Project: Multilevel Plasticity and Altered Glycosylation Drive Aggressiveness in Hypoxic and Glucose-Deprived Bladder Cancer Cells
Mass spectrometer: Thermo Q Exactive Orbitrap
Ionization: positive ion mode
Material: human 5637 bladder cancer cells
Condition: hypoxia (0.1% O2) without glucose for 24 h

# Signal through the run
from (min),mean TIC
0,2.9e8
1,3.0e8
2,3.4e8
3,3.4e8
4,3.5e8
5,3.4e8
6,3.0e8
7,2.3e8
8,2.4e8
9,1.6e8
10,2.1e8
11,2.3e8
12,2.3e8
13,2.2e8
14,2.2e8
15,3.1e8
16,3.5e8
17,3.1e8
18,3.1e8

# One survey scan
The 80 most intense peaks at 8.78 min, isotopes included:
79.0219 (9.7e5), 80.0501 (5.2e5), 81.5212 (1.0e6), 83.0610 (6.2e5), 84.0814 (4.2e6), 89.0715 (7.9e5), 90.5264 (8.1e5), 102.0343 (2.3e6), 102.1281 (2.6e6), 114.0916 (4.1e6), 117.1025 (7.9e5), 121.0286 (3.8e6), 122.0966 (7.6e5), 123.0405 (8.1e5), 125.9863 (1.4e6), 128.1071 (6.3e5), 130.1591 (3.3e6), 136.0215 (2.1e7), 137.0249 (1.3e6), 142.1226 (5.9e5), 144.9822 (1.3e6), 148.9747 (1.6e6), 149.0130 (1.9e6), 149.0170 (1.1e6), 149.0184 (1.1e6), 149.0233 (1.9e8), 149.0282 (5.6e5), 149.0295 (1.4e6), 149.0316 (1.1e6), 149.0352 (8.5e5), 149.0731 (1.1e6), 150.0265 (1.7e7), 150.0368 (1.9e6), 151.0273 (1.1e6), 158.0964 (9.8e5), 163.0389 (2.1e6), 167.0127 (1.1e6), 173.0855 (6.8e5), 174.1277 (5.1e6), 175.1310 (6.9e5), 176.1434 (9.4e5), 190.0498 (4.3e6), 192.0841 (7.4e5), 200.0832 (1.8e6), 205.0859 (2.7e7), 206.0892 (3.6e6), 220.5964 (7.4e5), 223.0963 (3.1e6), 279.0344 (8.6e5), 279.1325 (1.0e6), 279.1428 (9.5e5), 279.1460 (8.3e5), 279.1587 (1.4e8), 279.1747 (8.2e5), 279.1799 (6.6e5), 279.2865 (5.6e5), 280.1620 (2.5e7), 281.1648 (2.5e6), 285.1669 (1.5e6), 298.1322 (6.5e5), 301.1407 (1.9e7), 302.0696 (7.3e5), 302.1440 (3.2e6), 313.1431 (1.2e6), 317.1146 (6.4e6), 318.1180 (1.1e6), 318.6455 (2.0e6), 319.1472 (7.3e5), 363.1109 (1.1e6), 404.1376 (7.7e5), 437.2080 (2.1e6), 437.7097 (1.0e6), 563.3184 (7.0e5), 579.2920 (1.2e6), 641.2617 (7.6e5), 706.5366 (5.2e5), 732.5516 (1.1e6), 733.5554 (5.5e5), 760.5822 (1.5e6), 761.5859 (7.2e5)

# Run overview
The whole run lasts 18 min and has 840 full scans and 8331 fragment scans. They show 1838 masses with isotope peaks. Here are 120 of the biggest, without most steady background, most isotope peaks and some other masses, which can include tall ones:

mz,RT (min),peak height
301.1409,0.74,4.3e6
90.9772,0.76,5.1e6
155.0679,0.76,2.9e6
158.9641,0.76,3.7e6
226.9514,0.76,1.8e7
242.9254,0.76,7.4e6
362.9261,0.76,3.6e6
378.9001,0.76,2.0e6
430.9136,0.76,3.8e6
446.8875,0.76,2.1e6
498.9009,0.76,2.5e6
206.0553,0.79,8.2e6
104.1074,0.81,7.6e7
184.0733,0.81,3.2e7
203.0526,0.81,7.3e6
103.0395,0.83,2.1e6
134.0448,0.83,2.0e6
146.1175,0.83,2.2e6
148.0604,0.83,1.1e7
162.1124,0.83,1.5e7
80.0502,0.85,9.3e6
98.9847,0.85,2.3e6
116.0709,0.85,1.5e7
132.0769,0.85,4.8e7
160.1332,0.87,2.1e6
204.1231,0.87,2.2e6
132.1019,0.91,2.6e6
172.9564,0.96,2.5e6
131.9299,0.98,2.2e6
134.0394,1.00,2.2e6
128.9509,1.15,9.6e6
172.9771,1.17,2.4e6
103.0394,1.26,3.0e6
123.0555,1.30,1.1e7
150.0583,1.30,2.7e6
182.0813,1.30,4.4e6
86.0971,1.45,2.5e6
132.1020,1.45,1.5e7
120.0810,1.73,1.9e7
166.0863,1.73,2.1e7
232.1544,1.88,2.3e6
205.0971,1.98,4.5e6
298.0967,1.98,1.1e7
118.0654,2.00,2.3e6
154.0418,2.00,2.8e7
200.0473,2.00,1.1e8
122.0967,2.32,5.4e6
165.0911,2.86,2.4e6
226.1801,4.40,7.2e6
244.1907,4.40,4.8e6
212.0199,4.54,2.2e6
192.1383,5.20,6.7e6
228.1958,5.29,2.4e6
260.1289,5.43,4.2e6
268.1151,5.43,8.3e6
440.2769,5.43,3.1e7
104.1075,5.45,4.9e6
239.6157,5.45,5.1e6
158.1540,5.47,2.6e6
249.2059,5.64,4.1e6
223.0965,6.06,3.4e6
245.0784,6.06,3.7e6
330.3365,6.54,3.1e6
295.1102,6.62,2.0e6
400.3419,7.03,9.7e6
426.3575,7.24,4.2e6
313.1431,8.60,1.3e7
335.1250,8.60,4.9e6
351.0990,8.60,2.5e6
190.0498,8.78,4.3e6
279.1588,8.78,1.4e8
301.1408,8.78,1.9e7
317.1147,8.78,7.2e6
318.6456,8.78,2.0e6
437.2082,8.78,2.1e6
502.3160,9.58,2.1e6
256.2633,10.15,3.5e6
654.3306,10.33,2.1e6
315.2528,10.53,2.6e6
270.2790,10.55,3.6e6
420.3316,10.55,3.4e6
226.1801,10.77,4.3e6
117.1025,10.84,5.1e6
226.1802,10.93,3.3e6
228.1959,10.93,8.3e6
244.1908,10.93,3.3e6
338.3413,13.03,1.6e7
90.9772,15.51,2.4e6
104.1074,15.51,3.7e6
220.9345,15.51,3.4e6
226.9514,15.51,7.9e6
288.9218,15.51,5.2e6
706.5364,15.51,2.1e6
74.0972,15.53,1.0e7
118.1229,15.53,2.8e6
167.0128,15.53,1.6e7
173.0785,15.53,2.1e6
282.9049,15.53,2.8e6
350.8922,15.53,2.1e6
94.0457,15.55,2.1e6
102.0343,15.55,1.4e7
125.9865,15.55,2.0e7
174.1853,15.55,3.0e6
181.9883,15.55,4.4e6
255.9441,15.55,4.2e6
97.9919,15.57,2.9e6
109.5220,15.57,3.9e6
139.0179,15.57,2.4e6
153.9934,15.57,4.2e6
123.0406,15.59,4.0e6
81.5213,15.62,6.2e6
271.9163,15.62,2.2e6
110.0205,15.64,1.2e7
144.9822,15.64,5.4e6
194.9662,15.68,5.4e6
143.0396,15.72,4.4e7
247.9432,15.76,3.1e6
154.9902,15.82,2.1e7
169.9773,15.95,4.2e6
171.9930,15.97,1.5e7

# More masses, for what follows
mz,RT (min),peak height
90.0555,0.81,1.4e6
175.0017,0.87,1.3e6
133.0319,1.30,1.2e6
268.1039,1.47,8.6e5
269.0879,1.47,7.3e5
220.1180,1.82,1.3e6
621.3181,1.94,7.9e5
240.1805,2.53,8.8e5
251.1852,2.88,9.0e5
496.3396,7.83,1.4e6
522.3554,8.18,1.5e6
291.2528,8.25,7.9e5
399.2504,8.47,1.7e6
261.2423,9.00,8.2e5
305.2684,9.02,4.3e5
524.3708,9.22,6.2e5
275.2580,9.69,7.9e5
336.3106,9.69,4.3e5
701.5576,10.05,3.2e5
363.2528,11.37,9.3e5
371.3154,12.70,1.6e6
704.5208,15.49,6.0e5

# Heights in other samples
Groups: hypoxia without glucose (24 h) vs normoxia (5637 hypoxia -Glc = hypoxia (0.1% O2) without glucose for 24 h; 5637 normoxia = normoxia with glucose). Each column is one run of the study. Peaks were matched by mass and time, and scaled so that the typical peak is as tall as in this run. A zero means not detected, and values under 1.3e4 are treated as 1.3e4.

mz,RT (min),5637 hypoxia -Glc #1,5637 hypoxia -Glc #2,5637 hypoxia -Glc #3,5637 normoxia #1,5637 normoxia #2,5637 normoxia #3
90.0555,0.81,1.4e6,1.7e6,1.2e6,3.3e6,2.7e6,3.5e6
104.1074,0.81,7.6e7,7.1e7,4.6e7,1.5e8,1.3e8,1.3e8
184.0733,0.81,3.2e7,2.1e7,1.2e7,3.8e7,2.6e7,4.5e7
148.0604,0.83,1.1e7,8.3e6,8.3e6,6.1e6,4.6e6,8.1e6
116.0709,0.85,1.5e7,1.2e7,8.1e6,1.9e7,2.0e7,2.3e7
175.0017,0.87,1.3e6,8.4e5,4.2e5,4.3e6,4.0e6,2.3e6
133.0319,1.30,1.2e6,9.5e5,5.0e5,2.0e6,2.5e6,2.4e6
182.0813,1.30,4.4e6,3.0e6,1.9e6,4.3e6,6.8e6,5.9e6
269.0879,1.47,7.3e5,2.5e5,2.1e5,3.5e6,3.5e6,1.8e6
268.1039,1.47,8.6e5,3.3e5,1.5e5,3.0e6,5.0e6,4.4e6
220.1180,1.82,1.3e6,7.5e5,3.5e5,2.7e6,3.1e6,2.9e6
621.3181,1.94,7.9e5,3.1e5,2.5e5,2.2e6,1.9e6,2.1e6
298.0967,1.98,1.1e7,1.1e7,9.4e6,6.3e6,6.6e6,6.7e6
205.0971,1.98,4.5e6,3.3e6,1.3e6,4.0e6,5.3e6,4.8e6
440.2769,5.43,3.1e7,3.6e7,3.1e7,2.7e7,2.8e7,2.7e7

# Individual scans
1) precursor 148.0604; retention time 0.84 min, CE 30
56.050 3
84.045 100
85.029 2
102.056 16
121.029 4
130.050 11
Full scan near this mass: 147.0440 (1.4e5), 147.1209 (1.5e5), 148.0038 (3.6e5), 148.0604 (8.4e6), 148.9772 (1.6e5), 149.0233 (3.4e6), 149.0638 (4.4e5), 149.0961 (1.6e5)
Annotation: [M+H]+, C5H9NO4, NC(CCC(=O)O)C(=O)O, glutamic acid [level 2]. Class: Organic acids and derivatives / Carboxylic acids and derivatives.
Peaks: 130.050: C5H8NO3+; 102.056: C4H8NO2+; 85.029: C4H5O2+; 84.045: C4H6NO+; 56.050: C3H6N+

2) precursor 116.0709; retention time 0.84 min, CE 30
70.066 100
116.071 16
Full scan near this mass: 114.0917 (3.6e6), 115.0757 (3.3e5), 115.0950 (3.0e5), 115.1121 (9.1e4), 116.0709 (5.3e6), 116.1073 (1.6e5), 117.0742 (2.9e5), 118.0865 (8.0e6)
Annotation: Proline, O=C(O)C1CCCN1; C5H9NO2, [M+H]+. No standard was run. Class: Carboxylic acids and derivatives.
Peaks: 116.071: C5H10NO2+ precursor; 70.066: C4H8N+ pyrrolinium (proline/pyrrolidine immonium)
Candidates for C5H9NO2 [M+H]+, with the chance of each: Proline, O=C(O)C1CCCN1, p=92%; other, p=8%

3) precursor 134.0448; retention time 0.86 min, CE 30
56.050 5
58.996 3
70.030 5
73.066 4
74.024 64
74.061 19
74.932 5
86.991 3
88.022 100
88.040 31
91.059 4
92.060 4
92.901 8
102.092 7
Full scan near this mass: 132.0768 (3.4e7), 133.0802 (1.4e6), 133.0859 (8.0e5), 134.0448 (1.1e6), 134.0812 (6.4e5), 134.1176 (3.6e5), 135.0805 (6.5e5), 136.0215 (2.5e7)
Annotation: [M+H]+ of C4H7NO4, probably Aspartic acid, NC(CC(=O)O)C(=O)O. Class: Carboxylic acids and derivatives. The spectrum may be mixed.
Peaks: 88.040: C3H6NO2+; 74.024: C2H4NO2+; 70.030: C3H4NO+; 56.050: C3H6N+
Candidates for C4H7NO4 [M+H]+, with the chance of each: Aspartic acid, NC(CC(=O)O)C(=O)O, p=82%; 4,4-dihydroxyazetidine-2-carboxylic acid, O=C(O)C1CC(O)(O)N1, p=5%; other, p=13%

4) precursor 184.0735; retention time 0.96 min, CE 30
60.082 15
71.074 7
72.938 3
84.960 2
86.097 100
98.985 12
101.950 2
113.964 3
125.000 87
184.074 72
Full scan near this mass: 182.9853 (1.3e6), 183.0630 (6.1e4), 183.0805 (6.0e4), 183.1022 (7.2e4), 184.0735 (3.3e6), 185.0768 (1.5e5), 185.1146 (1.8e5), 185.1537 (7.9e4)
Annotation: [M]+ of Phosphocholine (C5H15NO4P); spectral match. C[N+](C)(C)CCOP(=O)(O)O. Belongs to Organic nitrogen compounds > Organonitrogen compounds.
Peaks: 184.074: C5H15NO4P+ precursor; 125.000: C2H6O4P+; 98.985: H4O4P+; 86.097: C5H12N+; 60.082: C3H10N+ protonated trimethylamine

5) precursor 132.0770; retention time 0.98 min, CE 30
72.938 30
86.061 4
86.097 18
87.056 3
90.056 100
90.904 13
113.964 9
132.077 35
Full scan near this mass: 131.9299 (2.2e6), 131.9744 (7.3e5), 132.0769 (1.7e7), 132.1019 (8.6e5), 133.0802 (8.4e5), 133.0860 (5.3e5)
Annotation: [M+H]+ of C4H9N3O2, probably Creatine, CN(CC(=O)O)C(=N)N. Class: Carboxylic acids and derivatives.
Peaks: 132.077: C4H10N3O2+ precursor; 90.056: C3H8NO2+
Candidates for C4H9N3O2 [M+H]+, with the chance of each: Creatine, CN(CC(=O)O)C(=N)N, p=86%; other, p=14%

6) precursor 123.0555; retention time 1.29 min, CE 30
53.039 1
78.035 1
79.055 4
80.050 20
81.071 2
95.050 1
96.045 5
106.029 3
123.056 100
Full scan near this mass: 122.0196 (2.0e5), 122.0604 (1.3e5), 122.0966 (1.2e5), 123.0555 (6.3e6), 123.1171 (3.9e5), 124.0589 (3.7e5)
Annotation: Nicotinamide, NC(=O)c1cccnc1; C6H6N2O, [M+H]+. No standard was run. Class: Pyridines and derivatives.
Peaks: 123.056: C6H7N2O+ precursor; 106.029: C6H4NO+; 96.045: C5H6NO+; 80.050: C5H6N+; 78.035: C5H4N+
Candidates for C6H6N2O [M+H]+, with the chance of each: Nicotinamide, NC(=O)c1cccnc1, p=92%; other, p=8%

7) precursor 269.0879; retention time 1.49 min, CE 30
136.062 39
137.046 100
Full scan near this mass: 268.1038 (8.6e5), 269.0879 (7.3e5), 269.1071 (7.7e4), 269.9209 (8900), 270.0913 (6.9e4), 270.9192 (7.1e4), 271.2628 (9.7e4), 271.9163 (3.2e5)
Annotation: Inosine, O=c1nc[nH]c2c1ncn2C1OC(CO)C(O)C1O; C10H12N4O5, [M+H]+. No standard was run. Class: Purine nucleosides.
Peaks: 137.046: C5H5N4O+ (piece *n1cnc2c(=O)nc[nH]c21)
Candidates for C10H12N4O5 [M+H]+, with the chance of each: Inosine, O=c1nc[nH]c2c1ncn2C1OC(CO)C(O)C1O, p=91%; other, p=9%

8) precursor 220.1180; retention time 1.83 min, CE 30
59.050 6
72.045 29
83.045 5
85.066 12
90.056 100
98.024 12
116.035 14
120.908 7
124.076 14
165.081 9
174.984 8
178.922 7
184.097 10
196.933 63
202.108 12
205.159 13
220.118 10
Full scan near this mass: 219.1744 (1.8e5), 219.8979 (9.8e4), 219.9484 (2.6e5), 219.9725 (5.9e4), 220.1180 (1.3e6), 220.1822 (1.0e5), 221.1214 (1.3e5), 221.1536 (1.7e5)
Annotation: Tentatively pantothenic acid, CC(C)(CO)C(O)C(=O)NCCC(=O)O (C9H17NO5, [M+H]+).
Peaks: 220.118: C9H18NO5+ precursor; 202.108: C9H16NO4+; 184.097: C9H14NO3+; 124.076: C7H10NO+; 116.035: C4H6NO3+; 98.024: C4H4NO2+; 90.056: C3H8NO2+; 85.066: C5H9O+; 72.045: C3H6NO+; 59.050: C3H7O+
Candidates for C9H17NO5 [M+H]+, with the chance of each: pantothenic acid, CC(C)(CO)C(O)C(=O)NCCC(=O)O, p=62%; CC(C)(CO)C(O)C(=O)OCCC(N)=O, p=7%; 3-[(3,5-dihydroxy-3-methylpentanoyl)amino]propanoic acid, CC(O)(CCO)CC(=O)NCCC(=O)O, p=4%; other, p=27%

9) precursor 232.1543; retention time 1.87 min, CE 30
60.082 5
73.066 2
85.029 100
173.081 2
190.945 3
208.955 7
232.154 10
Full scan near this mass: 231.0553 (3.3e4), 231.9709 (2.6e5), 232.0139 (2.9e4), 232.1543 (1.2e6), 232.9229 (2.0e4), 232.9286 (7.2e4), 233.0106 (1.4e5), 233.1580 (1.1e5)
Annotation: Level 3: CAR 4:0 | C11H21NO4 | [M+H]+.
Peaks: 232.154: C11H22NO4+ precursor; 85.029: C4H5O2+; 60.082: C3H10N+

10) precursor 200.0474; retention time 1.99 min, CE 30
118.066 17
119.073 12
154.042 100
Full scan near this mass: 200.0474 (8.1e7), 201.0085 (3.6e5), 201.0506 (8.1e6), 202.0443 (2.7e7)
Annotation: Neutral formula C9H10ClNO2 ([M+H]+); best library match Fenclonine, SMILES NC(Cc1ccc(Cl)cc1)C(=O)O. Class: Carboxylic acids and derivatives.
Peaks: 154.042: C8H9ClN+; 119.073: C8H9N+•; 118.066: C8H8N+

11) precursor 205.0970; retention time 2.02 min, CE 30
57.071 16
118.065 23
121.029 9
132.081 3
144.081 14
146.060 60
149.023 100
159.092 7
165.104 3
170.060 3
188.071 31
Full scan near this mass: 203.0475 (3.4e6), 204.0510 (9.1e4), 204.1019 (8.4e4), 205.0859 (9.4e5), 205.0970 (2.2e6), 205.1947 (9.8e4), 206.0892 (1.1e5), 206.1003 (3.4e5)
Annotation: Tentatively Tryptophan, NC(Cc1c[nH]c2ccccc12)C(=O)O (C11H12N2O2, [M+H]+). Class: Indoles and derivatives.
Peaks: 188.071: C11H10NO2+; 159.092: C10H11N2+; 146.060: C9H8NO+; 144.081: C10H10N+; 121.029: C7H5O2+; 118.065: C8H8N+; 57.071: C4H9+
Candidates for C11H12N2O2 [M+H]+, with the chance of each: Tryptophan, NC(Cc1c[nH]c2ccccc12)C(=O)O, p=60%; 2-(1H-indol-3-ylmethylamino)acetic acid, O=C(O)CNCc1c[nH]c2ccccc12, p=3%; other, p=37%

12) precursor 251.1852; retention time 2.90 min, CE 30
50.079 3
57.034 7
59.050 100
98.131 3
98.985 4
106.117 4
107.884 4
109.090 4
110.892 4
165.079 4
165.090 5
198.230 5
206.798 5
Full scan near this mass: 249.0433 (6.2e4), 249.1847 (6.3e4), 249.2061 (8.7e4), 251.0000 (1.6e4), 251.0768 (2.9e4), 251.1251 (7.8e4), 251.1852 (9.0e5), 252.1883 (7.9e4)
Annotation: Tentatively Tetrapropylene glycol, CC(O)COC(C)COC(C)COC(C)CO (C12H26O5, [M+H]+). Class: Organooxygen compounds.
Peaks: 59.050: C3H7O+; 57.034: C3H5O+
Candidates for C12H26O5 [M+H]+, with the chance of each: Tetrapropylene glycol, CC(O)COC(C)COC(C)COC(C)CO, p=59%; CC(O)COC(C)COCC(C)OCC(C)O, p=4%; other, p=37%

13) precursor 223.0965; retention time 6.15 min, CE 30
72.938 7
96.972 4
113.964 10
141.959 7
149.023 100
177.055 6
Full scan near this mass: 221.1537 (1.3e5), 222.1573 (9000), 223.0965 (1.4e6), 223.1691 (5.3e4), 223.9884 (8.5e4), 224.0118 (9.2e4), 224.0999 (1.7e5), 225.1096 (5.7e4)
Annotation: Diethyl phthalate, CCOC(=O)c1ccccc1C(=O)OCC; C12H14O4, [M+H]+. No standard was run. Class: Benzene and substituted derivatives.
Peaks: 177.055: C10H9O3+; 149.023: C8H5O3+
Candidates for C12H14O4 [M+H]+, with the chance of each: Diethyl phthalate, CCOC(=O)c1ccccc1C(=O)OCC, p=93%; other, p=7%

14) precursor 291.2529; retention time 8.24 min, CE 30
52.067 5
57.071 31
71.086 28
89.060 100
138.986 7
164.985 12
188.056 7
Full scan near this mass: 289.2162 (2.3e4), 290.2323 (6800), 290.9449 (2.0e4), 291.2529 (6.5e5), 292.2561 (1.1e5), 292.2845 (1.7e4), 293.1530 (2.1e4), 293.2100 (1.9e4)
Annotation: [M+H]+ of C16H34O4; a weak lead is 2-[2-(2-decoxyethoxy)ethoxy]ethanol, CCCCCCCCCCOCCOCCOCCO or something close to it. Class: Organooxygen compounds.
Peaks: 71.086: C5H11+; 57.071: C4H9+

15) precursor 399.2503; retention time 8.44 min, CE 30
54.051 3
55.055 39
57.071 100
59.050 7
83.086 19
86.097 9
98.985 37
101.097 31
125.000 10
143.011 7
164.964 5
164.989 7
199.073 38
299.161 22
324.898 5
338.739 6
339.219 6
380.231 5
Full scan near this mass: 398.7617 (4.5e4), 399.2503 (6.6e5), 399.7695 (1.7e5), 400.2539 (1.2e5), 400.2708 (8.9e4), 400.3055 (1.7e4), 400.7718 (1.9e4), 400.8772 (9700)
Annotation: Tri(butoxyethyl)phosphate, CCCCOCCOP(=O)(OCCOCCCC)OCCOCCCC; C18H39O7P, [M+H]+. No standard was run. Class: Organic phosphoric acids and derivatives.
Peaks: 199.073: C6H16O5P+; 143.011: C2H8O5P+; 125.000: C2H6O4P+; 101.097: C6H13O+ (piece *CCOCCCC); 98.985: H4O4P+; 83.086: C6H11+; 59.050: C3H7O+; 57.071: C4H9+ (piece *CCCC); 55.055: C4H7+
Candidates for C18H39O7P [M+H]+, with the chance of each: Tri(butoxyethyl)phosphate, CCCCOCCOP(=O)(OCCOCCCC)OCCOCCCC, p=95%; other, p=5%

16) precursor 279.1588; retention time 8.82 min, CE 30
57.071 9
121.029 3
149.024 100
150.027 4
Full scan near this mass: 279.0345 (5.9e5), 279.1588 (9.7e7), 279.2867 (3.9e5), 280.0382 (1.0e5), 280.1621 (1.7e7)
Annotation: [M+H]+ of C16H22O4; a weak lead is Dibutyl phthalate, CCCCOC(=O)c1ccccc1C(=O)OCCCC or something close to it. Class: Benzene and substituted derivatives.
Peaks: 149.024: C8H5O3+; 57.071: C4H9+

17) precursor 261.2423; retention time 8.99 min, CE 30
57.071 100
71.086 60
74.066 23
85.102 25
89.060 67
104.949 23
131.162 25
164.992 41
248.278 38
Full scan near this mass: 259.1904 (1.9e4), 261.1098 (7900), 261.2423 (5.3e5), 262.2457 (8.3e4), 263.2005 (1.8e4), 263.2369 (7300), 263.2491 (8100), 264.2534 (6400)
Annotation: [M+H]+ of C15H32O3; a weak lead is 2-(2-undecoxyethoxy)ethanol, CCCCCCCCCCCOCCOCCO or something close to it. Class: Organooxygen compounds. This scan alone may not settle the call.
Peaks: 85.102: C6H13+; 71.086: C5H11+; 57.071: C4H9+

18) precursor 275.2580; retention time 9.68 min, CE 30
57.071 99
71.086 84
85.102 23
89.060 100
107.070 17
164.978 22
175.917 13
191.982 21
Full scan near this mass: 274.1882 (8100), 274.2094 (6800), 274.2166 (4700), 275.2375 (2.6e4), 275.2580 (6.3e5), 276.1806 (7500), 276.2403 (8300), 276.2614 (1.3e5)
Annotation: Likely 2-(2-dodecoxyethoxy)ethanol, CCCCCCCCCCCCOCCOCCO or a close isomer (C16H34O3, [M+H]+). Class: Organooxygen compounds.
Peaks: 107.070: C4H11O3+; 85.102: C6H13+; 71.086: C5H11+; 57.071: C4H9+

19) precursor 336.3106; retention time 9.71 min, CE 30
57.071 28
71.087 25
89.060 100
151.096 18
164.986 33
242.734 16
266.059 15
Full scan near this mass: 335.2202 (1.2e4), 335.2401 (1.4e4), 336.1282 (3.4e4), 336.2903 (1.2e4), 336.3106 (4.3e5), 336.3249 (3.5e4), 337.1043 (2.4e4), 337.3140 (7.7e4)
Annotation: Likely Triethylene Glycol Monododecyl Ether, CCCCCCCCCCCCOCCOCCOCCO or a close isomer (C18H38O4, [M+NH4]+). Class: Organooxygen compounds.
Peaks: 151.096: C6H15O4+; 71.087: C5H11+; 57.071: C4H9+

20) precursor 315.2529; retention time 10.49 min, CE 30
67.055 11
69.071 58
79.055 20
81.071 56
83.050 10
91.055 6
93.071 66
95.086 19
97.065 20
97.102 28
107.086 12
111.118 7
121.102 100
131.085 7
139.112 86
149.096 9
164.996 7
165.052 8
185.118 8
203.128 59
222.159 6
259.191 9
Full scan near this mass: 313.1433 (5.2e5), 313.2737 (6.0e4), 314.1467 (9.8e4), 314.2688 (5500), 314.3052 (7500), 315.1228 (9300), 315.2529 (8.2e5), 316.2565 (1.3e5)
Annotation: Putatively Dibutyl sebacate (C18H34O4, [M+H]+): CCCCOC(=O)CCCCCCCCC(=O)OCCCC. Class: Lipids and lipid-like molecules / Fatty Acyls.
Peaks: 259.191: C14H27O4+ (piece *OC(=O)CCCCCCCCC(=O)OCCCC); 203.128: C10H19O4+; 185.118: C10H17O3+; 149.096: C10H13O+; 139.112: C9H15O+; 131.085: C10H11+; 121.102: C9H13+; 111.118: C8H15+; 107.086: C8H11+; 97.102: C7H13+; 97.065: C6H9O+; 95.086: C7H11+; 93.071: C7H9+; 91.055: C7H7+; 83.050: C5H7O+; 81.071: C6H9+; 79.055: C6H7+; 69.071: C5H9+; 67.055: C5H7+

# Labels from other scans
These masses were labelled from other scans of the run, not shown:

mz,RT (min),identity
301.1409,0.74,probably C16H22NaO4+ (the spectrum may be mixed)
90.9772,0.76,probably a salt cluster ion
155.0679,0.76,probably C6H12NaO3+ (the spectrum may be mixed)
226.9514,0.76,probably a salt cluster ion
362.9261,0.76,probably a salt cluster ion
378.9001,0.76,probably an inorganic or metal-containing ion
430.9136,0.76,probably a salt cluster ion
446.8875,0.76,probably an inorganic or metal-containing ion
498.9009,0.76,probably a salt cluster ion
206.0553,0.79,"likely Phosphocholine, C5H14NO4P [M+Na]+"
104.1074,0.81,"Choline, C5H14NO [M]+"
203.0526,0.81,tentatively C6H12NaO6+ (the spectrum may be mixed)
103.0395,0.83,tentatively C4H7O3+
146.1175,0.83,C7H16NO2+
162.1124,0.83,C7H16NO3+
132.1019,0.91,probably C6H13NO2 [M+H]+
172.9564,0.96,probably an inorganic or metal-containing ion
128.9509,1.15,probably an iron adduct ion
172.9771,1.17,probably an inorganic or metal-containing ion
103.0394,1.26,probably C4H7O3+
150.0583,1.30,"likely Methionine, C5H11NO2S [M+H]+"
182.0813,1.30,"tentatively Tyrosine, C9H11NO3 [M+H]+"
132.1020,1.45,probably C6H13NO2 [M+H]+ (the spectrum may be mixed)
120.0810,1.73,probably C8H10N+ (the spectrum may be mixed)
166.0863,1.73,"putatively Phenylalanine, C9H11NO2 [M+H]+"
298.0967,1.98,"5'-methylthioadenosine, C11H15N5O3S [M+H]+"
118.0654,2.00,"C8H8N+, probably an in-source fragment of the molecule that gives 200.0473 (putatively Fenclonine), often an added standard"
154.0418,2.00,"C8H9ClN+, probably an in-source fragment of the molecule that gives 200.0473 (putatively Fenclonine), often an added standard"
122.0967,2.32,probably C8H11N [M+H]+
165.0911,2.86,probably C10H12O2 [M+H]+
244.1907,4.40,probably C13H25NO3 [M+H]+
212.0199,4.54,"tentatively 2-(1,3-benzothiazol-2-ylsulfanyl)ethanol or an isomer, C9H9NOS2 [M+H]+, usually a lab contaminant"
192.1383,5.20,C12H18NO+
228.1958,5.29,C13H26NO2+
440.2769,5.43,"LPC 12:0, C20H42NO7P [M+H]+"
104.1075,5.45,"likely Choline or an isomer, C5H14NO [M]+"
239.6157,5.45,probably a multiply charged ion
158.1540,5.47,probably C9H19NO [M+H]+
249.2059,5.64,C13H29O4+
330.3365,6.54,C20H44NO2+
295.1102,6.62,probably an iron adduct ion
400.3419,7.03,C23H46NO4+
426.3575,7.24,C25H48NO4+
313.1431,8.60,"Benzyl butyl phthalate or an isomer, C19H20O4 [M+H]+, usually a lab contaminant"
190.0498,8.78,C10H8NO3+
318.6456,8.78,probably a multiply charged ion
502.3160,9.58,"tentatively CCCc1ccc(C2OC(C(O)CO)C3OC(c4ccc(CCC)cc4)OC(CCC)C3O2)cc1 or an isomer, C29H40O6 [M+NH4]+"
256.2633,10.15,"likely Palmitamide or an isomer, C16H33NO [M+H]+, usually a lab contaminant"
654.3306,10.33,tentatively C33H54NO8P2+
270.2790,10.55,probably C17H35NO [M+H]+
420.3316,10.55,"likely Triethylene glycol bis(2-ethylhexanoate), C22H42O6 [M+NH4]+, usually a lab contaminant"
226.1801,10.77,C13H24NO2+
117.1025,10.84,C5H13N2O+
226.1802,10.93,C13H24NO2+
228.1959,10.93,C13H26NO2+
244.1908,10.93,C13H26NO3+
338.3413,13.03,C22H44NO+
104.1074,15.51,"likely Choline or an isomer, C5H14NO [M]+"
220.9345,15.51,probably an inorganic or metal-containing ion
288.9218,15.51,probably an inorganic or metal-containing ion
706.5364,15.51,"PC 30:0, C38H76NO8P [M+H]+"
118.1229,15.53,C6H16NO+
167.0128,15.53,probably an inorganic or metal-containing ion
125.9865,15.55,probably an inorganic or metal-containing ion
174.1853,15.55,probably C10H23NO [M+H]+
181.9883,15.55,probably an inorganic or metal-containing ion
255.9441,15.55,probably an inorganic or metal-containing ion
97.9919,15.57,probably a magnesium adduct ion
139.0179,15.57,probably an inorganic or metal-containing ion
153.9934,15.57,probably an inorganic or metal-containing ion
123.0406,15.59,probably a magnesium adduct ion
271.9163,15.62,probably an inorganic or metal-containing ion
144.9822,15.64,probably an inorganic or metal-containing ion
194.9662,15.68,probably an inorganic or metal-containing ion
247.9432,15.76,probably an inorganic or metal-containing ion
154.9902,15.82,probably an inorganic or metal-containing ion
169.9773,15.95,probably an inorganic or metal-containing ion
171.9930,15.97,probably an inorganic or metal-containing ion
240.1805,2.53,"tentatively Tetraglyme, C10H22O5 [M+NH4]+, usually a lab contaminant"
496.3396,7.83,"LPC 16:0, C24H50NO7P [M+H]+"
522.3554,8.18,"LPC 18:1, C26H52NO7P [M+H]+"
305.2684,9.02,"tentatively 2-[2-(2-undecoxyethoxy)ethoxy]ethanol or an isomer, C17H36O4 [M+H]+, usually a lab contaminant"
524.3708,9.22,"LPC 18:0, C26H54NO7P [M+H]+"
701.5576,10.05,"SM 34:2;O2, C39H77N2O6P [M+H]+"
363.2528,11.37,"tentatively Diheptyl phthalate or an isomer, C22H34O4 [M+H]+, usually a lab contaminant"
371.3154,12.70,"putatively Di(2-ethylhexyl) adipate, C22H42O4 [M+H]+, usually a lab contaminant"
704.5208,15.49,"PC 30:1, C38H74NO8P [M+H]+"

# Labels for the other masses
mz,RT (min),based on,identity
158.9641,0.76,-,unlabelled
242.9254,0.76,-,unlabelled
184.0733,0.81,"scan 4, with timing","putatively Phosphocholine, C5H15NO4P [M]+, though it may just be [M+H]+ of the molecule that gives 206.0553 (likely Phosphocholine)"
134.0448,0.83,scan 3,"likely Aspartic acid, C4H7NO4 [M+H]+ (the spectrum may be mixed)"
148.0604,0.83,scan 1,"putatively glutamic acid, C5H9NO4 [M+H]+"
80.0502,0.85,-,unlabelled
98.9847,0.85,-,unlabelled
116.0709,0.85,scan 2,"Proline, C5H9NO2 [M+H]+"
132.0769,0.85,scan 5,"likely Creatine, C4H9N3O2 [M+H]+"
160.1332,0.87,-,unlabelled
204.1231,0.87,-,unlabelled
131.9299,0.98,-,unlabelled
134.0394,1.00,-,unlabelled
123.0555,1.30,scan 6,"Nicotinamide, C6H6N2O [M+H]+"
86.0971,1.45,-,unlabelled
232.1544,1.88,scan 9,"CAR 4:0, C11H21NO4 [M+H]+"
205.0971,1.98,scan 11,"tentatively Tryptophan, C11H12N2O2 [M+H]+"
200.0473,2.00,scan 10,"putatively Fenclonine, C9H10ClNO2 [M+H]+, often an added standard"
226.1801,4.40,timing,probably [M+H-H2O]+ of the molecule that gives 244.1907 (C13H25NO3)
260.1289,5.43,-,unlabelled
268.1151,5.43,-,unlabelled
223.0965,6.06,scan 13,"Diethyl phthalate, C12H14O4 [M+H]+, usually a lab contaminant"
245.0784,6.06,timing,"probably [M+Na]+ of the molecule that gives 223.0965 (Diethyl phthalate), usually a lab contaminant"
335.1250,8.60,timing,"probably [M+Na]+ of the molecule that gives 313.1431 (Benzyl butyl phthalate or an isomer), usually a lab contaminant"
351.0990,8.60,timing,"probably [M+K]+ of the molecule that gives 313.1431 (Benzyl butyl phthalate or an isomer), usually a lab contaminant"
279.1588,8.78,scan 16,"tentatively Dibutyl phthalate or an isomer, C16H22O4 [M+H]+, usually a lab contaminant"
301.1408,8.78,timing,"probably [M+Na]+ of the molecule that gives 279.1588 (tentatively Dibutyl phthalate or an isomer), usually a lab contaminant"
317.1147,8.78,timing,"probably [M+K]+ of the molecule that gives 279.1588 (tentatively Dibutyl phthalate or an isomer), usually a lab contaminant"
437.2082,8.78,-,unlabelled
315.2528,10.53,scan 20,"putatively Dibutyl sebacate, C18H34O4 [M+H]+, usually a lab contaminant"
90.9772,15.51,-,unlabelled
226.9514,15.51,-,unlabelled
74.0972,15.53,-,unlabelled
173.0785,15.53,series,"likely an ethoxylated polymer, one of a series with steps of C2H4O"
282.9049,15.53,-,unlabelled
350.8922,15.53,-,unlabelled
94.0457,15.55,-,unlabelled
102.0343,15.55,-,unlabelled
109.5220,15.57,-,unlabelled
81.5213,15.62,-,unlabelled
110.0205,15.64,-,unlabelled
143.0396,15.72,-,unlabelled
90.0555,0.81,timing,probably an in-source fragment of the molecule that gives 132.0769 (likely Creatine)
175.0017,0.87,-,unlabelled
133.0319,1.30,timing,probably [M+H-NH3]+ of the molecule that gives 150.0583 (likely Methionine)
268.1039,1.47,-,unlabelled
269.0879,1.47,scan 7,"Inosine, C10H12N4O5 [M+H]+"
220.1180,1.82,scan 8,"tentatively pantothenic acid, C9H17NO5 [M+H]+"
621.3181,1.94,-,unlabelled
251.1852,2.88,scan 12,"tentatively Tetrapropylene glycol, C12H26O5 [M+H]+, usually a lab contaminant"
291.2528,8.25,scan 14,"tentatively 2-[2-(2-decoxyethoxy)ethoxy]ethanol or an isomer, C16H34O4 [M+H]+, usually a lab contaminant"
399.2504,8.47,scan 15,"Tri(butoxyethyl)phosphate, C18H39O7P [M+H]+, usually a lab contaminant"
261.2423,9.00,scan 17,"tentatively 2-(2-undecoxyethoxy)ethanol or an isomer, C15H32O3 [M+H]+, usually a lab contaminant"
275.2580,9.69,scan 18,"likely 2-(2-dodecoxyethoxy)ethanol or an isomer, C16H34O3 [M+H]+, usually a lab contaminant"
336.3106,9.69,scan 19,"likely Triethylene Glycol Monododecyl Ether or an isomer, C18H38O4 [M+NH4]+, usually a lab contaminant"

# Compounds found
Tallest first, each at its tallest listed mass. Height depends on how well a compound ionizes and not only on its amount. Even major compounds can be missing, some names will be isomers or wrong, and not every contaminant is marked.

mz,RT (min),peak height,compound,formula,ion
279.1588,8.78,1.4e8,"tentatively Dibutyl phthalate or an isomer, usually a lab contaminant",C16H22O4,[M+H]+
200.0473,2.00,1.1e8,"putatively Fenclonine, often an added standard",C9H10ClNO2,[M+H]+
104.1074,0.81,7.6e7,Choline,C5H14NO,[M]+
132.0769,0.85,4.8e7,likely Creatine,C4H9N3O2,[M+H]+
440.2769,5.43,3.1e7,LPC 12:0,C20H42NO7P,[M+H]+
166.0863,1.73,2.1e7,putatively Phenylalanine,C9H11NO2,[M+H]+
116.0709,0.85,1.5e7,Proline,C5H9NO2,[M+H]+
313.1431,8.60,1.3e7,"Benzyl butyl phthalate or an isomer, usually a lab contaminant",C19H20O4,[M+H]+
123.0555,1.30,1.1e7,Nicotinamide,C6H6N2O,[M+H]+
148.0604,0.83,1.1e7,putatively glutamic acid,C5H9NO4,[M+H]+
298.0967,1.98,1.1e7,5'-methylthioadenosine,C11H15N5O3S,[M+H]+
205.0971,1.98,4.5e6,tentatively Tryptophan,C11H12N2O2,[M+H]+
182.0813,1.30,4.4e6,tentatively Tyrosine,C9H11NO3,[M+H]+
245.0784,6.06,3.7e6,"Diethyl phthalate, usually a lab contaminant",C12H14O4,probably [M+Na]+
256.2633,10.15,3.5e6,"likely Palmitamide or an isomer, usually a lab contaminant",C16H33NO,[M+H]+
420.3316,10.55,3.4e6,"likely Triethylene glycol bis(2-ethylhexanoate), usually a lab contaminant",C22H42O6,[M+NH4]+
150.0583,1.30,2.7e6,likely Methionine,C5H11NO2S,[M+H]+
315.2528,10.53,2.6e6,"putatively Dibutyl sebacate, usually a lab contaminant",C18H34O4,[M+H]+
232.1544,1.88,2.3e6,CAR 4:0,C11H21NO4,[M+H]+
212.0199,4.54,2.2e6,"tentatively 2-(1,3-benzothiazol-2-ylsulfanyl)ethanol or an isomer, usually a lab contaminant",C9H9NOS2,[M+H]+
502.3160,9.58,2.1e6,tentatively CCCc1ccc(C2OC(C(O)CO)C3OC(c4ccc(CCC)cc4)OC(CCC)C3O2)cc1 or an isomer,C29H40O6,[M+NH4]+
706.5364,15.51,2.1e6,PC 30:0,C38H76NO8P,[M+H]+
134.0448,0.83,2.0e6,likely Aspartic acid (the spectrum may be mixed),C4H7NO4,[M+H]+
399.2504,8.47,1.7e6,"Tri(butoxyethyl)phosphate, usually a lab contaminant",C18H39O7P,[M+H]+
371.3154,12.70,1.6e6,"putatively Di(2-ethylhexyl) adipate, usually a lab contaminant",C22H42O4,[M+H]+
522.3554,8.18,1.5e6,LPC 18:1,C26H52NO7P,[M+H]+
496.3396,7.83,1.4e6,LPC 16:0,C24H50NO7P,[M+H]+
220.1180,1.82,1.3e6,tentatively pantothenic acid,C9H17NO5,[M+H]+
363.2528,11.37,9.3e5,"tentatively Diheptyl phthalate or an isomer, usually a lab contaminant",C22H34O4,[M+H]+
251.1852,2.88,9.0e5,"tentatively Tetrapropylene glycol, usually a lab contaminant",C12H26O5,[M+H]+
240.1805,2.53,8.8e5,"tentatively Tetraglyme, usually a lab contaminant",C10H22O5,[M+NH4]+
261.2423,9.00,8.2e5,"tentatively 2-(2-undecoxyethoxy)ethanol or an isomer, usually a lab contaminant",C15H32O3,[M+H]+
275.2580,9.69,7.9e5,"likely 2-(2-dodecoxyethoxy)ethanol or an isomer, usually a lab contaminant",C16H34O3,[M+H]+
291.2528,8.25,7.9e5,"tentatively 2-[2-(2-decoxyethoxy)ethoxy]ethanol or an isomer, usually a lab contaminant",C16H34O4,[M+H]+
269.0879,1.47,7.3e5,Inosine,C10H12N4O5,[M+H]+
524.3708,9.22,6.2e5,LPC 18:0,C26H54NO7P,[M+H]+
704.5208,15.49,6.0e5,PC 30:1,C38H74NO8P,[M+H]+
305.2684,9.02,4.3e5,"tentatively 2-[2-(2-undecoxyethoxy)ethoxy]ethanol or an isomer, usually a lab contaminant",C17H36O4,[M+H]+
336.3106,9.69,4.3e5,"likely Triethylene Glycol Monododecyl Ether or an isomer, usually a lab contaminant",C18H38O4,[M+NH4]+
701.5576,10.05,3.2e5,SM 34:2;O2,C39H77N2O6P,[M+H]+

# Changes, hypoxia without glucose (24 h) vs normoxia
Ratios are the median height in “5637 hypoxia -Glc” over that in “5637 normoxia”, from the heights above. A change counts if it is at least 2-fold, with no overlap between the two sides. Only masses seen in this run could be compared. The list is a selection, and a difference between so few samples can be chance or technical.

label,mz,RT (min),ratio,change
"5'-methylthioadenosine, C11H15N5O3S [M+H]+",298.0967,1.98,1.7,no clear difference
"putatively glutamic acid, C5H9NO4 [M+H]+",148.0604,0.83,1.4,no clear difference
"LPC 12:0, C20H42NO7P [M+H]+",440.2769,5.43,1.1,no clear difference
"tentatively Tryptophan, C11H12N2O2 [M+H]+",205.0971,1.98,0.69,no clear difference
"Proline, C5H9NO2 [M+H]+",116.0709,0.85,0.6,no clear difference
"putatively Phosphocholine, C5H15NO4P [M]+, though it may just be [M+H]+ of the molecule that gives 206.0553 (likely Phosphocholine)",184.0733,0.81,0.55,no clear difference
"Choline, C5H14NO [M]+",104.1074,0.81,0.55,no clear difference
"tentatively Tyrosine, C9H11NO3 [M+H]+",182.0813,1.30,0.51,no clear difference
probably an in-source fragment of the molecule that gives 132.0769 (likely Creatine),90.0555,0.81,0.42,down in 5637 hypoxia -Glc
probably [M+H-NH3]+ of the molecule that gives 150.0583 (likely Methionine),133.0319,1.30,0.4,down in 5637 hypoxia -Glc
"tentatively pantothenic acid, C9H17NO5 [M+H]+",220.1180,1.82,0.26,down in 5637 hypoxia -Glc
unlabelled,175.0017,0.87,0.21,down in 5637 hypoxia -Glc
unlabelled,621.3181,1.94,0.15,down in 5637 hypoxia -Glc
unlabelled,268.1039,1.47,0.075,down in 5637 hypoxia -Glc
"Inosine, C10H12N4O5 [M+H]+",269.0879,1.47,0.071,down in 5637 hypoxia -Glc